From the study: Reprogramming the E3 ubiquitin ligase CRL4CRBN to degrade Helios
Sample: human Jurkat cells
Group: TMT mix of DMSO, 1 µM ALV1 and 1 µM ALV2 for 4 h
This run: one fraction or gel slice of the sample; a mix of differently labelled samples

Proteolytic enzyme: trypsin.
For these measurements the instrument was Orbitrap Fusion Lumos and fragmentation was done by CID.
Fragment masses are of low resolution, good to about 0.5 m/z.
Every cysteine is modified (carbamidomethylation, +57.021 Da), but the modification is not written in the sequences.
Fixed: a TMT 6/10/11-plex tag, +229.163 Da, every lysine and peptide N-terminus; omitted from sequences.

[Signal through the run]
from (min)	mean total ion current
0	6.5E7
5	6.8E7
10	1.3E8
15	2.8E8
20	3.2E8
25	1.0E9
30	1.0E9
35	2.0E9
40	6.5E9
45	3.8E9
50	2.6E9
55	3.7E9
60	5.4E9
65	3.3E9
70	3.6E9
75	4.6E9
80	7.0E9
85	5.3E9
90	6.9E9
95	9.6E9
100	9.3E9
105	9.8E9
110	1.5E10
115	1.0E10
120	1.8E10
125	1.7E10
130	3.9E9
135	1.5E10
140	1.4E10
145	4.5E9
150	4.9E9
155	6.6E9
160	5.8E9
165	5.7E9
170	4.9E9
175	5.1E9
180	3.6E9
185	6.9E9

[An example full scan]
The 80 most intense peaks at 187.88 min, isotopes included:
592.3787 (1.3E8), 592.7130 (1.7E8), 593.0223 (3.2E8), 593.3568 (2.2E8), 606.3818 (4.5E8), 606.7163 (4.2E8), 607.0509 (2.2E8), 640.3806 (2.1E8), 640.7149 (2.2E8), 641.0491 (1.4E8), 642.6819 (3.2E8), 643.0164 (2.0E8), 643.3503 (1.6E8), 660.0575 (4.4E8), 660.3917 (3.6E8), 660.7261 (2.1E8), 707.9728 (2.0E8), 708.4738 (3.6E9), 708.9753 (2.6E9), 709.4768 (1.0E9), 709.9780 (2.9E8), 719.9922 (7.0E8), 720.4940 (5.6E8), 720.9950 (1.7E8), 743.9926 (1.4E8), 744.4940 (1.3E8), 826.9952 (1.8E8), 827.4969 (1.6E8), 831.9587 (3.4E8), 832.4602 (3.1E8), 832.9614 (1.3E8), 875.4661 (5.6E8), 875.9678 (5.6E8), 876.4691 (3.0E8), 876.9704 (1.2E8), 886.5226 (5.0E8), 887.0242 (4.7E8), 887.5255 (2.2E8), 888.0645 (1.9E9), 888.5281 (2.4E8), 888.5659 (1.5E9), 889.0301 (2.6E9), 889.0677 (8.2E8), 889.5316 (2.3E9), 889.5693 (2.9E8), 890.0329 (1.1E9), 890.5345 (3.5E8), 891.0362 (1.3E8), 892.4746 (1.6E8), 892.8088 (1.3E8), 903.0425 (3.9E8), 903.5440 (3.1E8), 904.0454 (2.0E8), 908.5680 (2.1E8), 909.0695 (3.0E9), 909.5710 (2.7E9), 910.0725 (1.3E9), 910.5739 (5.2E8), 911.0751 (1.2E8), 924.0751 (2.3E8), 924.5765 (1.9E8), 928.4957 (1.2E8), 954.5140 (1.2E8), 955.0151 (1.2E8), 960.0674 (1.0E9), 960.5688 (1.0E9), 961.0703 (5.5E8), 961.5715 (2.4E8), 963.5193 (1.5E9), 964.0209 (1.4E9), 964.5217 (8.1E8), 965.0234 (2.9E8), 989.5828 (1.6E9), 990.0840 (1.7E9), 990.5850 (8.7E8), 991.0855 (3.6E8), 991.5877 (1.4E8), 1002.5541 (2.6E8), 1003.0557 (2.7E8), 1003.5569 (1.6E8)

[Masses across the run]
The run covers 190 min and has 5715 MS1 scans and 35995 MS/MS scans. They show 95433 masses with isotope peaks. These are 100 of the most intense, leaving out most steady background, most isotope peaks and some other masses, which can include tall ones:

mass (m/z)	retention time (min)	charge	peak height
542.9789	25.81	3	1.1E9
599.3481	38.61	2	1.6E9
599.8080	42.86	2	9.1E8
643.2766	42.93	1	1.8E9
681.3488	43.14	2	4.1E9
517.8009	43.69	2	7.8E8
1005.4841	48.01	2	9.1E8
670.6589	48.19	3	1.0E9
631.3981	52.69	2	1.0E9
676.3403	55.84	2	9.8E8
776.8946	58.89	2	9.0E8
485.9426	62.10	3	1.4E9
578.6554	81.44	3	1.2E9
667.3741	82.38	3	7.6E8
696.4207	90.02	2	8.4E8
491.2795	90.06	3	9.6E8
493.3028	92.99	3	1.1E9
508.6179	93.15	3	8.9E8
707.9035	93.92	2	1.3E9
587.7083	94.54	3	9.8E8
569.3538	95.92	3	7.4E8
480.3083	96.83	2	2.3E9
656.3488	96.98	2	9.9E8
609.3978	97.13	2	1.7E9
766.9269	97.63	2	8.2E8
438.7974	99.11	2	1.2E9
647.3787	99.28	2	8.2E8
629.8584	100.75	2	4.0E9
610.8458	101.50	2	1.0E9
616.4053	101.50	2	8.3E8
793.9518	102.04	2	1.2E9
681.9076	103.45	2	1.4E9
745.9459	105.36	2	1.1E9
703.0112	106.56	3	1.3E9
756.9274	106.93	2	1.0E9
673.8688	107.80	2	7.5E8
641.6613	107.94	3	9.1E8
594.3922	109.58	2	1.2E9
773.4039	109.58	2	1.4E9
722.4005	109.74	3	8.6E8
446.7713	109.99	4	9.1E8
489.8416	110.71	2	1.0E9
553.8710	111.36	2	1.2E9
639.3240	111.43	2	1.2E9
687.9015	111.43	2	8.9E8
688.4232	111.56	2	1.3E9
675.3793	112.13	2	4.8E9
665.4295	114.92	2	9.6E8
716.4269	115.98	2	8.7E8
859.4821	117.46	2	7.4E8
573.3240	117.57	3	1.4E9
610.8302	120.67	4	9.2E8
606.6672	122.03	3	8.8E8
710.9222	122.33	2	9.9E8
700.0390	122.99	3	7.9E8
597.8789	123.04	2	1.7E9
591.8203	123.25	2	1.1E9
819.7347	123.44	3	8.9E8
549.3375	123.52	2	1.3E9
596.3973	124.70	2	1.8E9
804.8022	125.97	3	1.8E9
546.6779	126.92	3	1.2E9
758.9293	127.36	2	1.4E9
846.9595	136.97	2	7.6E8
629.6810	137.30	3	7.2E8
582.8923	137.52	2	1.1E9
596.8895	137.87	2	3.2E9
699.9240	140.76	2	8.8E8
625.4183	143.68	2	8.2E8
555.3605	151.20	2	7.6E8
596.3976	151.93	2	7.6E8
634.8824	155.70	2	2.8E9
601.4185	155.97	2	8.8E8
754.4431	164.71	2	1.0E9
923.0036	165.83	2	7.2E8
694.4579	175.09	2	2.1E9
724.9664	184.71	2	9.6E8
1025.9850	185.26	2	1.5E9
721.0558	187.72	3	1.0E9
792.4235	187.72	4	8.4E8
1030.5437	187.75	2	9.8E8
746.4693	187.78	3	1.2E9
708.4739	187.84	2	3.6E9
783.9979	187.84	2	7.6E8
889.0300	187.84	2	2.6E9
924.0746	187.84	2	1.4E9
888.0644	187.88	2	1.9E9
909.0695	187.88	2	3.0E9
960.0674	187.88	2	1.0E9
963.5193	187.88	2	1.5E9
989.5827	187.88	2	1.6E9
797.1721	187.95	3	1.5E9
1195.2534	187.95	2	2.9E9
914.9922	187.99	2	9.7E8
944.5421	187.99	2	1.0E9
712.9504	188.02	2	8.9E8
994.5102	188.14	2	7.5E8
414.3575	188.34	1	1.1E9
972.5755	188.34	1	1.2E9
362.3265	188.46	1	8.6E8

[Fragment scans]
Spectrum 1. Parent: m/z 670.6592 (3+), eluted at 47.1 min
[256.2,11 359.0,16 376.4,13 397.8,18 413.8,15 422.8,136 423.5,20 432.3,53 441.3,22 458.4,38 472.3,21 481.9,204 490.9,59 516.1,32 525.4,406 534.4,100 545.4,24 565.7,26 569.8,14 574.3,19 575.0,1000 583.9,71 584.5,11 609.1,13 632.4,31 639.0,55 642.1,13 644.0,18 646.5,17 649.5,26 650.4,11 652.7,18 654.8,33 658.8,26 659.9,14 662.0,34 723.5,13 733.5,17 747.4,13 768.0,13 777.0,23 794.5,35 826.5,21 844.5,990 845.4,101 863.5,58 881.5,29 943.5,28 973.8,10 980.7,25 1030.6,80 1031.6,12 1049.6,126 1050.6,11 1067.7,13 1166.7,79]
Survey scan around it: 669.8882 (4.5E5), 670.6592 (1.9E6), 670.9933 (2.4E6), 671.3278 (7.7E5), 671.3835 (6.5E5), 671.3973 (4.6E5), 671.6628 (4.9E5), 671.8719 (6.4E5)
Labelled peaks:
458.4  y4
545.4  y5
632.4  y6
844.5  y8
422.8  y8^2
943.5  y9
472.3  y9^2
1030.6  y10
516.1  y10^2
565.7  y11^2
794.5  b5
881.5  b6
980.7  b7
490.9  b7^2
1067.7  b8
534.4  b8^2
1166.7  b9
583.9  b9^2
777.0  b13^2
826.5  y8-H2O
863.5  b6-H2O
481.9  b7-H2O^2
1049.6  b8-H2O
525.4  b8-H2O^2
575.0  b9-H2O^2
845.4  y8 13C
1031.6  y10 13C
Putative peptide: TDYNASVSVPDSSGPER
Estimated probability: 0.99
Protein: Heterogeneous nuclear ribonucleoprotein K (HNRNPK, P61978)

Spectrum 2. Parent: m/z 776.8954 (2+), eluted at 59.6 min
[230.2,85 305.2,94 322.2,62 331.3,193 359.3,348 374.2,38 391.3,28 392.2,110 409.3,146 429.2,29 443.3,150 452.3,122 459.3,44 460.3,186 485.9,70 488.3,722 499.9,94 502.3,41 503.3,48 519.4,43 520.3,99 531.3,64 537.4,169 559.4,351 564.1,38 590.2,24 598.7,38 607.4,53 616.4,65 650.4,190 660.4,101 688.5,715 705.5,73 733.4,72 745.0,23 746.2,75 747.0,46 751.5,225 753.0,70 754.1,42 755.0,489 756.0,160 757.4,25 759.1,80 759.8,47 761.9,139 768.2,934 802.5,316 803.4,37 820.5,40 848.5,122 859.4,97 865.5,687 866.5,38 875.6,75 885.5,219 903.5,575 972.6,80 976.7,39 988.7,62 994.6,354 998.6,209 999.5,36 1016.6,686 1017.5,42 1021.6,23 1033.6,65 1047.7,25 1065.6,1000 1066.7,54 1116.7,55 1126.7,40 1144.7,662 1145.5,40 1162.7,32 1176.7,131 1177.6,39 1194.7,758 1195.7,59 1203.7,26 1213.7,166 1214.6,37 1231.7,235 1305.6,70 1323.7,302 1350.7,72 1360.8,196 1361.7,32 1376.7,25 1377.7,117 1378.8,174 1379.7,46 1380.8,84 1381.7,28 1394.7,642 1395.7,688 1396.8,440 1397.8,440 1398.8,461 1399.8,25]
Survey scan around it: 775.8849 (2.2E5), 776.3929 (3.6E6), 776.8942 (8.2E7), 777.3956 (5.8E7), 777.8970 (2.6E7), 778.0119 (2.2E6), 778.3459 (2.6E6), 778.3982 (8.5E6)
Labelled peaks:
322.2  y2
409.3  y3
537.4  y4
650.4  y5
751.5  y6
865.5  y7
994.6  y8
1065.6  y9
1194.7  y10
359.3  b1
488.3  b2
559.4  b3
688.5  b4
802.5  b5
903.5  b6
1016.6  b7
1144.7  b8
1231.7  b9
1378.8  b10
391.3  y3-H2O
392.2  y3-NH3
519.4  y4-H2O
520.3  y4-NH3
733.4  y6-H2O
848.5  y7-NH3
976.7  y8-H2O
1176.7  y10-H2O
885.5  b6-H2O
998.6  b7-H2O
1126.7  b8-H2O
1213.7  b9-H2O
1360.8  b10-H2O
331.3  a1
460.3  a2
531.3  a3
660.4  a4
875.6  a6
1116.7  a8
1203.7  a9
1350.7  a10
768.2  parent-H2O^2
803.4  b5 13C
866.5  y7 13C
1017.5  b7 13C
1066.7  y9 13C
1145.5  b8 13C
1195.7  y10 13C
1379.7  b10 13C
Putative peptide: EEAENTLQSFR
Estimated probability: 0.99
Protein: Vimentin (VIM, P08670)

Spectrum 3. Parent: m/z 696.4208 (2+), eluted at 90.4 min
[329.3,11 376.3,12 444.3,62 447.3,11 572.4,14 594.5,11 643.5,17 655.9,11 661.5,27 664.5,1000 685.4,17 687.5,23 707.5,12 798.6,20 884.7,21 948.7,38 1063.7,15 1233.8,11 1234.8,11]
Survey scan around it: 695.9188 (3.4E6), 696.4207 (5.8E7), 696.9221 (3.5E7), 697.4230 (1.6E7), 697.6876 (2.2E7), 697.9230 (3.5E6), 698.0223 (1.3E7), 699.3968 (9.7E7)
Labelled peaks:
376.3  y1
447.3  y2
594.5  y3
948.7  y6
329.3  b1
444.3  b2
572.4  b3
685.4  b4
798.6  b5
687.5  parent-H2O^2
Putative peptide: VDQIIM[Oxidation]AK
Estimated probability: 0.90
Protein: T-complex protein 1 subunit theta (CCT8, P50990)

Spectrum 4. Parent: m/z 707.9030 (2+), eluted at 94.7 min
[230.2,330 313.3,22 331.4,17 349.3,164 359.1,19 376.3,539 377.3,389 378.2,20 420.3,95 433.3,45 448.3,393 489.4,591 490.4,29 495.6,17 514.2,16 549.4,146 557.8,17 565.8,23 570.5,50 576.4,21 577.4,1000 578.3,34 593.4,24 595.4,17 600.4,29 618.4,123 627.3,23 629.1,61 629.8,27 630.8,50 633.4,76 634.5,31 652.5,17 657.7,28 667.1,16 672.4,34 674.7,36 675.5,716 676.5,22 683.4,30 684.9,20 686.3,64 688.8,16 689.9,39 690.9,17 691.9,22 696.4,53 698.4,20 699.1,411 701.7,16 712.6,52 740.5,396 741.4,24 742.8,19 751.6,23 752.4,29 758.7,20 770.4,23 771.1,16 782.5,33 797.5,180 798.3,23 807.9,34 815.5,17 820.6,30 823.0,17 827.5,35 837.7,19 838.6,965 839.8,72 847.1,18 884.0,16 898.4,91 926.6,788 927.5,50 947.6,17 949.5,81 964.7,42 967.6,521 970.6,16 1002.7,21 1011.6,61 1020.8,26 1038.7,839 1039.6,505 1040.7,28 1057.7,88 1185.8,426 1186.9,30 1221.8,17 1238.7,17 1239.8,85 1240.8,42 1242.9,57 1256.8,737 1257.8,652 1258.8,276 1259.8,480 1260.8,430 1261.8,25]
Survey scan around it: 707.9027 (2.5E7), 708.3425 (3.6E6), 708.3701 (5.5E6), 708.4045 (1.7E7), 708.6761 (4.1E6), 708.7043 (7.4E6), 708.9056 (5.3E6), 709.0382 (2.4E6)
Labelled peaks:
376.3  y1
489.4  y2
618.4  y3
675.5  y4
838.6  y5
967.6  y6
1038.7  y7
448.3  b2
577.4  b3
740.5  b4
797.5  b5
926.6  b6
600.4  y3-H2O
820.6  y5-H2O
949.5  y6-H2O
349.3  a1
549.4  a3
898.4  a6
1011.6  a7
699.1  parent-H2O^2
490.4  y2 13C
578.3  b3 13C
676.5  y4 13C
741.4  b4 13C
798.3  b5 13C
839.8  y5 13C
927.5  b6 13C
Putative peptide: FAEYGEIK
Estimated probability: 0.99
Protein: RNA-binding protein 8A (RBM8A, Q9Y5S9)

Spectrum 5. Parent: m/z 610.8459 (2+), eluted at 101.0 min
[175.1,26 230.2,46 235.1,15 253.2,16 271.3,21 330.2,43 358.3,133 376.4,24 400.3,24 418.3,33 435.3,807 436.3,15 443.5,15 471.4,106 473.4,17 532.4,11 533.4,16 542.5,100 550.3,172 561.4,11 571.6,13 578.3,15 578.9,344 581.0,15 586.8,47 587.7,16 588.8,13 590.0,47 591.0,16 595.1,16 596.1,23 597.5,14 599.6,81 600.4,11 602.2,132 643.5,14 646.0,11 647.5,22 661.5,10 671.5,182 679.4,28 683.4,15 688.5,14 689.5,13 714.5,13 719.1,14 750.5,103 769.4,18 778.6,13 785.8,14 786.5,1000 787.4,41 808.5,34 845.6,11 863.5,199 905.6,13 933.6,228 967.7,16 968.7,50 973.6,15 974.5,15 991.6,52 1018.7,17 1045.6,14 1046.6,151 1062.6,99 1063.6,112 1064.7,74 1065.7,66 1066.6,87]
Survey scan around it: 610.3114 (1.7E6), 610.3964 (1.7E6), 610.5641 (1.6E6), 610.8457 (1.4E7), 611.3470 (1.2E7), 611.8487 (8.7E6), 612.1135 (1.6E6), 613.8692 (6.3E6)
Labelled peaks:
175.1  y1
435.3  y3
550.3  y4
679.4  y5
750.5  y6
863.5  y7
358.3  b1
471.4  b2
542.5  b3
671.5  b4
786.5  b5
933.6  b6
1046.6  b7
271.3  y2-NH3
418.3  y3-NH3
330.2  a1
602.2  parent-H2O^2
436.3  y3 13C
787.4  b5 13C
Putative peptide: QLAEDFLR
Estimated probability: 0.99
Protein: Probable ATP-dependent RNA helicase DDX17 (DDX17, Q92841)

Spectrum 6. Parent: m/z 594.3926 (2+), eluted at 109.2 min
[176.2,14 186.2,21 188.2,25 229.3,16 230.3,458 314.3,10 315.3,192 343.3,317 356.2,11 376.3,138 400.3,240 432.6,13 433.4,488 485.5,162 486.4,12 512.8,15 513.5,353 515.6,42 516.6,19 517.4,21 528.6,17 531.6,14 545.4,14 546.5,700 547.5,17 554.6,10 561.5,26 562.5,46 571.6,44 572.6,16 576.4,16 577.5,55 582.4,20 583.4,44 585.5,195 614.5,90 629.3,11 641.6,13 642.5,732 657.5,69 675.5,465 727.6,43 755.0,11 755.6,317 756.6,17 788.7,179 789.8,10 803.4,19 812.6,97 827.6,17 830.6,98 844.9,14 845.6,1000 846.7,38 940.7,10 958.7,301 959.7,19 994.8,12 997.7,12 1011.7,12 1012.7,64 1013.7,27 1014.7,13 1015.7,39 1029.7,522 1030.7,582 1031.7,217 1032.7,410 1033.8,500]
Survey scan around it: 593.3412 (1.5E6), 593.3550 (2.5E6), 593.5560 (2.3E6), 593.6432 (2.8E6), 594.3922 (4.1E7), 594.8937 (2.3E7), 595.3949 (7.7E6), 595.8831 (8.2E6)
Labelled peaks:
376.3  y1
433.4  y2
546.5  y3
675.5  y4
788.7  y5
845.6  y6
343.3  b1
400.3  b2
513.5  b3
642.5  b4
755.6  b5
812.6  b6
657.5  y4-H2O
315.3  a1
485.5  a3
614.5  a4
727.6  a5
585.5  parent-H2O^2
547.5  y3 13C
756.6  b5 13C
789.8  y5 13C
846.7  y6 13C
Putative peptide: LGLELGK
Estimated probability: 0.99
Protein: Ribose-phosphate pyrophosphokinase 2 (PRPS2, P11908) (or a close relative)

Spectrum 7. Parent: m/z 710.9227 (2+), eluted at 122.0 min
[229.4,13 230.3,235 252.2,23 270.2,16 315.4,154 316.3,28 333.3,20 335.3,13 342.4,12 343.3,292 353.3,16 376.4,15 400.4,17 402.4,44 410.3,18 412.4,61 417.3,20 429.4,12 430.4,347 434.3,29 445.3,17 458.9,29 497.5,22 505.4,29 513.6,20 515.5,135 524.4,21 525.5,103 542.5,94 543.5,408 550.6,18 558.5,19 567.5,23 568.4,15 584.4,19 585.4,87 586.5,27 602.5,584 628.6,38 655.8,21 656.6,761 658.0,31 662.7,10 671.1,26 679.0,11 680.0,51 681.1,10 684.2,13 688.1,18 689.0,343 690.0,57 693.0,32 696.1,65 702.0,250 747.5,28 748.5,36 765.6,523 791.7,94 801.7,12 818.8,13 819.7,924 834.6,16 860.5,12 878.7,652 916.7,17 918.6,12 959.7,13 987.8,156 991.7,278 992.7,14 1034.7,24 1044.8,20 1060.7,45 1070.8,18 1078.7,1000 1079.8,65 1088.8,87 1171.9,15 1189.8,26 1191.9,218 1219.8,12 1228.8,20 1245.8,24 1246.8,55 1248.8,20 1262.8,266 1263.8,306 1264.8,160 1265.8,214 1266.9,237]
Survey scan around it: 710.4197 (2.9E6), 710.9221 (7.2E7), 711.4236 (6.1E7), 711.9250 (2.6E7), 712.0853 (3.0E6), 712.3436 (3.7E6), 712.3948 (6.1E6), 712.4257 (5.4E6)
Labelled peaks:
333.3  y3
434.3  y4
505.4  y5
602.5  y6
765.6  y7
878.7  y8
991.7  y9
1078.7  y10
343.3  b1
430.4  b2
543.5  b3
656.6  b4
819.7  b5
916.7  b6
987.8  b7
1088.8  b8
1189.8  b9
1246.8  b10
417.3  y4-NH3
585.4  y6-NH3
747.5  y7-H2O
748.5  y7-NH3
1060.7  y10-H2O
412.4  b2-H2O
525.5  b3-H2O
1228.8  b10-H2O
315.4  a1
402.4  a2
515.5  a3
628.6  a4
791.7  a5
702.0  parent-H2O^2
586.5  y6-NH3 13C
992.7  y9 13C
1079.8  y10 13C
Putative peptide: LSILYPATTGR
Estimated probability: 0.99
Protein: Peroxiredoxin-6 (PRDX6, P30041)

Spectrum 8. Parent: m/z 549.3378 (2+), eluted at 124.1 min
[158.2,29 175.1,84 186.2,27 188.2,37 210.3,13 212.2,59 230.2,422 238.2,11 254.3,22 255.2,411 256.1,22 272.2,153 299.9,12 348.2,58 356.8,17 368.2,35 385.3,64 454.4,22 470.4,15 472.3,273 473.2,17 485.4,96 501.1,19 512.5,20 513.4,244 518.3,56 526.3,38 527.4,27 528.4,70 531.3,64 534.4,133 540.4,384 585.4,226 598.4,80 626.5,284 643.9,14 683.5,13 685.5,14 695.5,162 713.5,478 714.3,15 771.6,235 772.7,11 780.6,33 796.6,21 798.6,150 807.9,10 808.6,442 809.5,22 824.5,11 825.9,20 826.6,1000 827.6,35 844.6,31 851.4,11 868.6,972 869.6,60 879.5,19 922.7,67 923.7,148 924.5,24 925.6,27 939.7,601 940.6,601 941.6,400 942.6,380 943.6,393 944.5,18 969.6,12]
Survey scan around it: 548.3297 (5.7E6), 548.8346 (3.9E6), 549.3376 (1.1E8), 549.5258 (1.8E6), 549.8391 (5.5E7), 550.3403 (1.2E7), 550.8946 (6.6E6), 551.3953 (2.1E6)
Labelled peaks:
175.1  y1
272.2  y2
385.3  y3
472.3  y4
585.4  y5
771.6  y6
513.4  b2
626.5  b3
713.5  b4
826.6  b5
923.7  b6
158.2  y1-NH3
254.3  y2-H2O
255.2  y2-NH3
368.2  y3-NH3
454.4  y4-H2O
695.5  b4-H2O
808.6  b5-H2O
485.4  a2
598.4  a3
798.6  a5
540.4  parent-H2O^2
473.2  y4 13C
714.3  b4 13C
772.7  y6 13C
809.5  b5-H2O 13C
827.6  b5 13C
924.5  b6 13C
Putative peptide: PWISLPR
Estimated probability: 0.99
Protein: Small ribosomal subunit protein eS4, X isoform (RPS4X, P62701) (or a close relative)

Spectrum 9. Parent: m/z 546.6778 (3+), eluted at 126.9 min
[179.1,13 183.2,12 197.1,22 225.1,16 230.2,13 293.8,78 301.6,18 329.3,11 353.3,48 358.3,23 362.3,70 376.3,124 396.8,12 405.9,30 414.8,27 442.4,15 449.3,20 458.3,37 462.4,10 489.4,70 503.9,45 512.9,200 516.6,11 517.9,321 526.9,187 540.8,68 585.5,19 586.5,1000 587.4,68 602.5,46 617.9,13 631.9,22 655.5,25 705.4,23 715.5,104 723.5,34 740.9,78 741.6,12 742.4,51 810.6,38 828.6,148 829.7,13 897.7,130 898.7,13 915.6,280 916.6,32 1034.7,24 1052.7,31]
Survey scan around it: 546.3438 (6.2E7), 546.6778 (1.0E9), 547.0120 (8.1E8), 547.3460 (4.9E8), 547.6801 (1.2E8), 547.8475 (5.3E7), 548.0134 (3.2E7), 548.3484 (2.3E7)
Labelled peaks:
376.3  y1
489.4  y2
586.5  y3
293.8  y3^2
723.5  y4
362.3  y4^2
655.5  y9^2
329.3  b1
442.4  b2
602.5  b3
715.5  b4
828.6  b5
414.8  b5^2
915.6  b6
458.3  b6^2
1052.7  b7
526.9  b7^2
631.9  b9^2
897.7  b6-H2O
1034.7  b7-H2O
517.9  b7-H2O^2
540.8  parent-H2O^3
587.4  y3 13C
829.7  b5 13C
898.7  b6-H2O 13C
916.6  b6 13C
Putative peptide: VICILSHPIK
Estimated probability: 0.99
Protein: Rab GDP dissociation inhibitor beta (GDI2, P50395)

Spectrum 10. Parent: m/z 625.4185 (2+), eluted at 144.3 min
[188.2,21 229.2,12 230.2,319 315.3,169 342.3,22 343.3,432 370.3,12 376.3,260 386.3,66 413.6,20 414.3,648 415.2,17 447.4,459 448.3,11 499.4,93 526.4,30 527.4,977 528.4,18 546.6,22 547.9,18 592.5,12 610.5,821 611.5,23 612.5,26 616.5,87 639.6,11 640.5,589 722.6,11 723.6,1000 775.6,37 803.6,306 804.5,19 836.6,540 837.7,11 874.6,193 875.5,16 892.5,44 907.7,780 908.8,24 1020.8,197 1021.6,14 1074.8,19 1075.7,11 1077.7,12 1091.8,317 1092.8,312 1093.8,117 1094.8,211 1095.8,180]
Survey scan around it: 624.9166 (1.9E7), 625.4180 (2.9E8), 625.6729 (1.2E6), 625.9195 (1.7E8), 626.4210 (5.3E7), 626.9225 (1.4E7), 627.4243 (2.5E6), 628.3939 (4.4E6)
Labelled peaks:
376.3  y1
447.4  y2
610.5  y3
723.6  y4
836.6  y5
907.7  y6
343.3  b1
414.3  b2
527.4  b3
640.5  b4
803.6  b5
874.6  b6
315.3  a1
386.3  a2
499.4  a3
612.5  a4
775.6  a5
616.5  parent-H2O^2
415.2  b2 13C
448.3  y2 13C
528.4  b3 13C
611.5  y3 13C
804.5  b5 13C
837.7  y5 13C
875.5  b6 13C
908.8  y6 13C
Putative peptide: LAILYAK
Estimated probability: 0.99
Protein: Putative protein FAM10A4 (ST13P4, Q8IZP2) (or a close relative)

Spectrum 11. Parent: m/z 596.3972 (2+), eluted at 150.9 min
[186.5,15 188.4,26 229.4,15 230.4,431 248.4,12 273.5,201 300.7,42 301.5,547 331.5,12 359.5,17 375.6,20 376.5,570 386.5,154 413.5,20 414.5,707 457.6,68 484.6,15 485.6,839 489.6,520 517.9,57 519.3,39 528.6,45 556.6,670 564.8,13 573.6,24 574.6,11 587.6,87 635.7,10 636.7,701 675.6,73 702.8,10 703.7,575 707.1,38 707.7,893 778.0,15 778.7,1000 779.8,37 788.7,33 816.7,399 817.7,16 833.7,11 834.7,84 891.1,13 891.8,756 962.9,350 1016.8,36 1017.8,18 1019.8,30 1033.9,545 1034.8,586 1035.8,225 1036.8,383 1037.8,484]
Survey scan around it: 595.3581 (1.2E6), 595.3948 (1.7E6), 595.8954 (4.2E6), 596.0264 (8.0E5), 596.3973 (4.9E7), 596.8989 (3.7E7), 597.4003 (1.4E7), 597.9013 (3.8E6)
Labelled peaks:
376.5  y1
489.6  y2
636.7  y3
707.7  y4
778.7  y5
891.8  y6
301.5  b1
414.5  b2
485.6  b3
556.6  b4
703.7  b5
816.7  b6
273.5  a1
386.5  a2
457.6  a3
528.6  a4
675.6  a5
788.7  a6
587.6  parent-H2O^2
779.8  y5 13C
817.7  b6 13C
Putative peptide: ALAAFLK
Estimated probability: 0.99
Protein: Small ribosomal subunit protein eS19 (RPS19, P39019)

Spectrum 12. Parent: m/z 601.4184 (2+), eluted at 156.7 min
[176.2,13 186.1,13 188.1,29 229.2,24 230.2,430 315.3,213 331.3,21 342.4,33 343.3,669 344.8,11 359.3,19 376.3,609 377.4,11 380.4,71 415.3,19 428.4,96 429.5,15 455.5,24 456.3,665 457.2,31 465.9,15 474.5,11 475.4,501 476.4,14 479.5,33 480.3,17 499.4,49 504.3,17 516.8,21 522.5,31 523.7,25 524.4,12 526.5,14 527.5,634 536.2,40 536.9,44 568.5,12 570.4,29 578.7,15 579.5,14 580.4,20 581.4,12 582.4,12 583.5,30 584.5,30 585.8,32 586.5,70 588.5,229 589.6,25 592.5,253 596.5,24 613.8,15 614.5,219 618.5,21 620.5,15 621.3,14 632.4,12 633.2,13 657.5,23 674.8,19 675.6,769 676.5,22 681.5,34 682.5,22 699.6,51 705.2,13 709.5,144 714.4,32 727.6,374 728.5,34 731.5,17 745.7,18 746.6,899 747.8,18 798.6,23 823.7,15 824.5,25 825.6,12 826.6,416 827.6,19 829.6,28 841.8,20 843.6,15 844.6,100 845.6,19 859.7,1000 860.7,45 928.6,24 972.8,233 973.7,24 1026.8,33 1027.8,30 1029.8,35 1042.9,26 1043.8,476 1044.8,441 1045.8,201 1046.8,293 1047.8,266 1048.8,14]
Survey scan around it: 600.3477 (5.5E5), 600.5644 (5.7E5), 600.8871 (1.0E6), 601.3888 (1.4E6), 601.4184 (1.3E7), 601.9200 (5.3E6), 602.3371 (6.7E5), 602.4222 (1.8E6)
Labelled peaks:
376.3  y1
475.4  y2
588.5  y3
675.6  y4
746.6  y5
859.7  y6
343.3  b1
456.3  b2
527.5  b3
614.5  b4
727.6  b5
826.6  b6
570.4  y3-H2O
657.5  y4-H2O
596.5  b4-H2O
709.5  b5-H2O
315.3  a1
428.4  a2
499.4  a3
586.5  a4
699.6  a5
798.6  a6
592.5  parent-H2O^2
377.4  y1 13C
457.2  b2 13C
476.4  y2 13C
589.6  y3 13C
676.5  y4 13C
827.6  b6 13C
860.7  y6 13C
Putative peptide: LLASLVK
Estimated probability: 0.99
Protein: Transcription intermediary factor 1-beta (TRIM28, Q13263)

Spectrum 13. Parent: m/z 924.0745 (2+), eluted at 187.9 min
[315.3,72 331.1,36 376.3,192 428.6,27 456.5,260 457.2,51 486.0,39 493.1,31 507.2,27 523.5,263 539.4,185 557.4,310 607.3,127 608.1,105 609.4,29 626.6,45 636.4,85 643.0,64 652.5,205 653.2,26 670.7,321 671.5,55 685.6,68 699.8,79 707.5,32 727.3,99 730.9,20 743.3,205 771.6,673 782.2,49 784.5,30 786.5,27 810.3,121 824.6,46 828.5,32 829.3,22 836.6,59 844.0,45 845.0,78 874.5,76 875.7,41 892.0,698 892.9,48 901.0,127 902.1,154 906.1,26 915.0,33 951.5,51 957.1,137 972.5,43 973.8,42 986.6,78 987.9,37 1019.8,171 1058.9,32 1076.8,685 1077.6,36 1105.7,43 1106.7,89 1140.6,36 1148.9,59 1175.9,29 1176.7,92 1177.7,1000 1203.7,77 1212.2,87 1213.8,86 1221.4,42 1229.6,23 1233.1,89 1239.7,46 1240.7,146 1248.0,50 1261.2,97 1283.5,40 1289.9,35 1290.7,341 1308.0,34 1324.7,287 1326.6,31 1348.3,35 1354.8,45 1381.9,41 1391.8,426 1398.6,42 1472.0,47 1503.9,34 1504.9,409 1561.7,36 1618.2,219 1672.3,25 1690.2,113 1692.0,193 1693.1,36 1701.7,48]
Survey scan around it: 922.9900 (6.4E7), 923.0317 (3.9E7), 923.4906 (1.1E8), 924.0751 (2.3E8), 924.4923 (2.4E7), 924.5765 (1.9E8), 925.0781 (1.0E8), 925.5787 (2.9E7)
Labelled peaks:
376.3  y1
523.5  y2
636.4  y3
707.5  y4
1019.8  y7
1076.8  y8
1177.7  y9
1290.7  y10
1391.8  y11
1504.9  y12
456.5  b2
557.4  b3
670.7  b4
771.6  b5
828.5  b6
1140.6  b9
1324.7  b11
1472.0  b12
539.4  b3-H2O
652.5  b4-H2O
315.3  a1
Putative peptide: IITLTGPTNAIFK
Estimated probability: 0.99
Protein: Poly(rC)-binding protein 1 (PCBP1, Q15365)

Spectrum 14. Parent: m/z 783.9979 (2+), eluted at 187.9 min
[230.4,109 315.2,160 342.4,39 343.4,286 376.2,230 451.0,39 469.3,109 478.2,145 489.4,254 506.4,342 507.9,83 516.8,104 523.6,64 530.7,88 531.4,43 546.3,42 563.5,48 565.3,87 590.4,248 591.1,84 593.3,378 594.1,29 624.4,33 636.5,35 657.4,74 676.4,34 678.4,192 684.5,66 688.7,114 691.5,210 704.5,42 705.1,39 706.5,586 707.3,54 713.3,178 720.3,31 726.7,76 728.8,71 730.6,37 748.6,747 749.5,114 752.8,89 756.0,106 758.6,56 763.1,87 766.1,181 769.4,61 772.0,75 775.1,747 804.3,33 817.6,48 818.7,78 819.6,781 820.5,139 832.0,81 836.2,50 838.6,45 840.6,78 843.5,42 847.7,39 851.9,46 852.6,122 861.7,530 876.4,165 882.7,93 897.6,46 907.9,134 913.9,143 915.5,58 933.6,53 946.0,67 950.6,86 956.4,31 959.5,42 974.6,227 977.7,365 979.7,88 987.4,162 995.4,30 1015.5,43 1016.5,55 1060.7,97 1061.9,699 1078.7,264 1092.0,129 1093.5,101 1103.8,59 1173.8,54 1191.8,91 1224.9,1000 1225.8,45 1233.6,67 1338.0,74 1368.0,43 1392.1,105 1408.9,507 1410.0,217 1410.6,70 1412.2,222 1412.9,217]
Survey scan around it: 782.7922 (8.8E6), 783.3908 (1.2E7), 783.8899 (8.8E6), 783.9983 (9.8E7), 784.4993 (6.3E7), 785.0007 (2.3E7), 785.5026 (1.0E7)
Labelled peaks:
376.2  y1
489.4  y2
590.4  y3
691.5  y4
748.6  y5
861.7  y6
974.6  y7
1061.9  y8
531.4  y8^2
1224.9  y9
343.4  b1
506.4  b2
593.3  b3
706.5  b4
819.6  b5
876.4  b6
977.7  b7
1078.7  b8
1191.8  b9
730.6  y5-H2O
843.5  y6-H2O
959.5  b7-H2O
1060.7  b8-H2O
1173.8  b9-H2O
315.2  a1
478.2  a2
565.3  a3
678.4  a4
775.1  parent-H2O^2
594.1  b3 13C
749.5  y5 13C
820.5  b5 13C
1225.8  y9 13C
Putative peptide: LYSILGTTLK
Estimated probability: 0.99
Protein: WD repeat-containing protein 1 (WDR1, O75083)

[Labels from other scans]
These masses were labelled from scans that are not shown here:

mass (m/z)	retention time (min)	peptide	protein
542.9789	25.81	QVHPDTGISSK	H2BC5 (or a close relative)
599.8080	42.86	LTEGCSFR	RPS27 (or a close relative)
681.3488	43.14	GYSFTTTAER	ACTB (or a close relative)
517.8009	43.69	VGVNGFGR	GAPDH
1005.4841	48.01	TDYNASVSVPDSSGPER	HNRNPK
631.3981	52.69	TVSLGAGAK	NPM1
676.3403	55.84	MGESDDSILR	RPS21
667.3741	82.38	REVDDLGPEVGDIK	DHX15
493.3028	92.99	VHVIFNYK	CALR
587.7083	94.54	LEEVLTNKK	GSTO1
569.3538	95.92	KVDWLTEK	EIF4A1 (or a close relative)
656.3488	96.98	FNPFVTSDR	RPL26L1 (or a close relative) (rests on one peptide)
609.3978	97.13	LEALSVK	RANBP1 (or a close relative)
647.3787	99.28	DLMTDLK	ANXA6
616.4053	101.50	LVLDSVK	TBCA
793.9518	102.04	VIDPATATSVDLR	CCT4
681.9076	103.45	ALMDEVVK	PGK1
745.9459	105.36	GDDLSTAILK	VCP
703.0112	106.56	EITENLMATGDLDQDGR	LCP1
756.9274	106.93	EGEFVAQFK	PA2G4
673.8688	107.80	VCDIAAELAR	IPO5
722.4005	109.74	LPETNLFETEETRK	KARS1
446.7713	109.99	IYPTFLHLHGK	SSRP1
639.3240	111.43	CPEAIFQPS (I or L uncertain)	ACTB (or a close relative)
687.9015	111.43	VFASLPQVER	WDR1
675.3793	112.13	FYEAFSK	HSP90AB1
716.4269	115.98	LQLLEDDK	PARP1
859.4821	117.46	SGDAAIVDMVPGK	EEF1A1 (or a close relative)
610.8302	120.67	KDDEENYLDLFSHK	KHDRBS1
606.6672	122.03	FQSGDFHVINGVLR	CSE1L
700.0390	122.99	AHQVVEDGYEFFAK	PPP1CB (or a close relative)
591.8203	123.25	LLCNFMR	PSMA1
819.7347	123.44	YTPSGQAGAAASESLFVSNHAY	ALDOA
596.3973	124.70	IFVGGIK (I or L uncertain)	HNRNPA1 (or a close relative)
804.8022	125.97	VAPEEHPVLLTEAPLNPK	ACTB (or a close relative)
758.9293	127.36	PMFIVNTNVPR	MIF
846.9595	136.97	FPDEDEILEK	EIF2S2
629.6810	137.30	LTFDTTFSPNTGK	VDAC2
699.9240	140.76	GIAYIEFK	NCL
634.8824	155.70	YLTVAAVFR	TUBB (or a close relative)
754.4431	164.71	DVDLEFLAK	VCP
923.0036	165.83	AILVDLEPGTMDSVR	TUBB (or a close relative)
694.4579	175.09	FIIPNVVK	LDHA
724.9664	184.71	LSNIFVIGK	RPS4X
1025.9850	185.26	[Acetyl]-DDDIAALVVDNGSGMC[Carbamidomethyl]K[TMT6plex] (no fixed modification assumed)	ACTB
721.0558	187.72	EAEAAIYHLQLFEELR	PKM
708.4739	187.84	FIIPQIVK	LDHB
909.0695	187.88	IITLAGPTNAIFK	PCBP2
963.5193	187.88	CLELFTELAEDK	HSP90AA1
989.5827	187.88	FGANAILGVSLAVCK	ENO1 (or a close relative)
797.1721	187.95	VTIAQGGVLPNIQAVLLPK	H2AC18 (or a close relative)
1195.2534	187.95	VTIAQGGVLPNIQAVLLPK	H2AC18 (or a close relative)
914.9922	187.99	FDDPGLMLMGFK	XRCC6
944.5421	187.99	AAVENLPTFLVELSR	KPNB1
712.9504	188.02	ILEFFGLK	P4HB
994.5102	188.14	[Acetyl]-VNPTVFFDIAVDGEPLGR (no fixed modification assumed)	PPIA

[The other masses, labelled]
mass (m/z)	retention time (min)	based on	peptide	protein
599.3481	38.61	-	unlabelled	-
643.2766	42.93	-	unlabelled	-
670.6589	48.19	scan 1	TDYNASVSVPDSSGPER	HNRNPK
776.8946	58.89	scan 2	EEAENTLQSFR	VIM
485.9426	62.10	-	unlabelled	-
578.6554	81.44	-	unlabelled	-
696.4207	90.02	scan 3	VDQIIM[Oxidation]AK	CCT8
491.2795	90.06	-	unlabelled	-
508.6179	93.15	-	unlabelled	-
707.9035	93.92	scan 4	FAEYGEIK	RBM8A
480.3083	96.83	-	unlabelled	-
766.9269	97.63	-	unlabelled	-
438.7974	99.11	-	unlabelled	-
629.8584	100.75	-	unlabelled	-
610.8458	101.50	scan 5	QLAEDFLR	DDX17
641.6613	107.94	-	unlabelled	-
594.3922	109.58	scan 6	LGLELGK	PRPS2 (or a close relative)
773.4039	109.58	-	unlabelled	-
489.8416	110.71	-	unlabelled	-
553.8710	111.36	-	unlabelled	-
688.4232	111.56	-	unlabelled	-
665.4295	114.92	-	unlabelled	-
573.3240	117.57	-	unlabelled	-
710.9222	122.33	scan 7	LSILYPATTGR	PRDX6
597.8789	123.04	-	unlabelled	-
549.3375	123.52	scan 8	PWISLPR	RPS4X (or a close relative)
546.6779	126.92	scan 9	VICILSHPIK	GDI2
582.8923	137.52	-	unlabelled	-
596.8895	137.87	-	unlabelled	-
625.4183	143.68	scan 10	LAILYAK	ST13P4 (or a close relative)
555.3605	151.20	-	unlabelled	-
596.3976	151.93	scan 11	ALAAFLK	RPS19
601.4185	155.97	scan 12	LLASLVK	TRIM28
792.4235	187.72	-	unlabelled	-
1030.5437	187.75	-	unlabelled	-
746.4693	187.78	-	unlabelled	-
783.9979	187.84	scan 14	LYSILGTTLK	WDR1
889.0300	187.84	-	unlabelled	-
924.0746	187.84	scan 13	IITLTGPTNAIFK	PCBP1
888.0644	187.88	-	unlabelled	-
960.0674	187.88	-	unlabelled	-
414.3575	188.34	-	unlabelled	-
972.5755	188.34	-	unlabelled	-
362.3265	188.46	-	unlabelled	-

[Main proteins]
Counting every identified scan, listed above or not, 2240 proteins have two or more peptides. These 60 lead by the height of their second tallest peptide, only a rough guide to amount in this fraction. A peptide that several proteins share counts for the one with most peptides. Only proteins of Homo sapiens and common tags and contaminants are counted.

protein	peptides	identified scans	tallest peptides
Actin, cytoplasmic 1 (ACTB, P60709)	25	151	4.1E9 1.8E9 1.5E9
Tubulin beta chain (TUBB, P07437)	23	114	2.8E9 1.0E9 7.2E8
Transitional endoplasmic reticulum ATPase (VCP, P55072)	11	16	1.1E9 1.0E9 1.7E8
Small ribosomal subunit protein eS4, X isoform (RPS4X, P62701)	4	9	1.3E9 9.6E8 4.3E6
Plastin-2 (LCP1, P13796)	24	87	1.3E9 9.2E8 3.4E8
WD repeat-containing protein 1 (WDR1, O75083)	11	18	8.9E8 7.6E8 2.2E8
Elongation factor 1-alpha 1 (EEF1A1, P68104) (or a close relative)	19	66	7.0E9 7.4E8 3.2E8
T-complex protein 1 subunit delta (CCT4, P50991)	5	12	1.2E9 6.8E8 4.1E8
Putative protein FAM10A4 (ST13P4, Q8IZP2) (or a close relative)	3	9	8.2E8 6.2E8 1.0E8
Ribose-phosphate pyrophosphokinase 2 (PRPS2, P11908) (or a close relative)	4	9	1.2E9 6.0E8 9.2E6
X-ray repair cross-complementing protein 6 (XRCC6, P12956)	5	9	9.7E8 5.4E8 2.1E8
T-complex protein 1 subunit epsilon (CCT5, P48643)	17	47	6.8E8 5.3E8 3.8E8
Hydroxyacyl-coenzyme A dehydrogenase, mitochondrial (HADH, Q16836)	5	6	5.8E8 4.9E8 9.5E6
26S proteasome non-ATPase regulatory subunit 2 (PSMD2, Q13200)	6	10	5.3E8 4.8E8 1.5E8
Myosin-9 (MYH9, P35579)	20	32	6.4E8 4.7E8 4.2E8
Alpha-enolase (ENO1, P06733)	16	54	1.6E9 4.4E8 1.4E8
Heat shock cognate 71 kDa protein (HSPA8, P11142)	23	41	4.5E8 4.2E8 6.7E7
Exportin-1 (XPO1, O14980)	9	20	4.2E8 4.1E8 1.9E8
Endoplasmic reticulum chaperone BiP (HSPA5, P11021)	10	13	5.1E8 4.1E8 5.0E7
Filamin-A (FLNA, P21333)	21	33	4.8E8 4.0E8 2.2E8
Nucleolin (NCL, P19338)	17	26	8.8E8 4.0E8 3.1E8
Vimentin (VIM, P08670)	10	20	9.0E8 4.0E8 1.1E8
ATP-dependent RNA helicase A (DHX9, Q08211)	11	15	5.2E8 3.8E8 3.7E8
Small ribosomal subunit protein eS1 (RPS3A, P61247)	6	10	7.0E8 3.8E8 2.0E7
X-ray repair cross-complementing protein 5 (XRCC5, P13010)	10	28	4.1E8 3.7E8 1.9E8
Ubiquitin-like modifier-activating enzyme 1 (UBA1, P22314)	9	14	5.6E8 3.7E8 1.1E8
Protein disulfide-isomerase (P4HB, P07237)	7	11	8.9E8 3.7E8 3.3E7
Importin-5 (IPO5, O00410)	7	13	7.5E8 3.5E8 9.2E6
Probable ATP-dependent RNA helicase DDX17 (DDX17, Q92841)	8	14	1.0E9 3.4E8 2.1E7
ATP-dependent RNA helicase DHX15 (DHX15, O43143)	5	9	7.6E8 3.4E8 2.9E6
Small ribosomal subunit protein eS21 (RPS21, P63220)	3	19	9.8E8 3.3E8 1.4E7
Polypyrimidine tract-binding protein 1 (PTBP1, P26599)	11	31	5.6E8 3.2E8 6.9E7
Lysine--tRNA ligase (KARS1, Q15046)	8	16	8.6E8 3.2E8 2.5E8
DNA replication licensing factor MCM4 (MCM4, P33991)	8	16	3.4E8 3.1E8 1.3E8
Cold shock domain-containing protein E1 (CSDE1, O75534)	8	8	4.2E8 3.1E8 8.3E7
Transketolase (TKT, P29401)	12	47	5.7E8 3.0E8 2.9E8
Heterogeneous nuclear ribonucleoprotein L (HNRNPL, P14866)	9	17	5.9E8 3.0E8 1.8E7
F-actin-capping protein subunit beta (CAPZB, P47756)	3	16	3.8E8 2.9E8 1.4E7
Small ribosomal subunit protein uS5 (RPS2, P15880)	4	28	3.4E8 2.8E8 6.5E7
Exportin-2 (CSE1L, P55060)	14	19	8.8E8 2.8E8 2.5E8
Adenosylhomocysteinase (AHCY, P23526)	4	6	6.9E8 2.8E8 4.2E6
C-1-tetrahydrofolate synthase, cytoplasmic (MTHFD1, P11586)	8	14	3.8E8 2.7E8 1.9E8
Proteasome subunit alpha type-1 (PSMA1, P25786)	5	8	1.1E9 2.7E8 2.9E5
Bifunctional phosphoribosylaminoimidazole carboxylase/phosphoribosylaminoimidazole succinocarboxamide synthetase (PAICS, P22234)	8	26	3.7E8 2.6E8 1.8E8
Pre-mRNA-processing-splicing factor 8 (PRPF8, Q6P2Q9)	12	22	4.7E8 2.6E8 1.4E8
DNA replication licensing factor MCM6 (MCM6, Q14566)	8	16	2.7E8 2.6E8 2.0E8
Heat shock protein HSP 90-beta (HSP90AB1, P08238)	27	54	4.8E9 2.5E8 2.4E8
Phosphoglycerate kinase 1 (PGK1, P00558)	9	43	1.4E9 2.5E8 6.2E7
Profilin-1 (PFN1, P07737)	8	30	4.9E8 2.5E8 4.0E7
Endoplasmin (HSP90B1, P14625)	6	9	5.8E8 2.5E8 1.5E8
Rab GDP dissociation inhibitor beta (GDI2, P50395)	9	13	1.2E9 2.4E8 8.2E7
6-phosphogluconate dehydrogenase, decarboxylating (PGD, P52209)	3	9	2.6E8 2.4E8 1.4E6
Lactoylglutathione lyase (GLO1, Q04760)	2	8	3.6E8 2.4E8
Cytosol aminopeptidase (LAP3, P28838)	4	6	4.2E8 2.4E8 1.1E8
DNA-dependent protein kinase catalytic subunit (PRKDC, P78527)	31	49	3.1E8 2.3E8 2.1E8
Small ribosomal subunit protein eS27 (RPS27, P42677) (or a close relative)	2	21	9.1E8 2.3E8
Small ribosomal subunit protein RACK1 (RACK1, P63244)	13	28	4.1E8 2.2E8 2.9E7
ATP-dependent RNA helicase DDX3X (DDX3X, O00571)	9	19	2.4E8 2.2E8 1.5E8
Pyruvate kinase PKM (PKM, P14618)	16	17	1.0E9 2.2E8 9.7E7
Alpha-actinin-4 (ACTN4, O43707)	9	14	3.1E8 2.2E8 2.0E8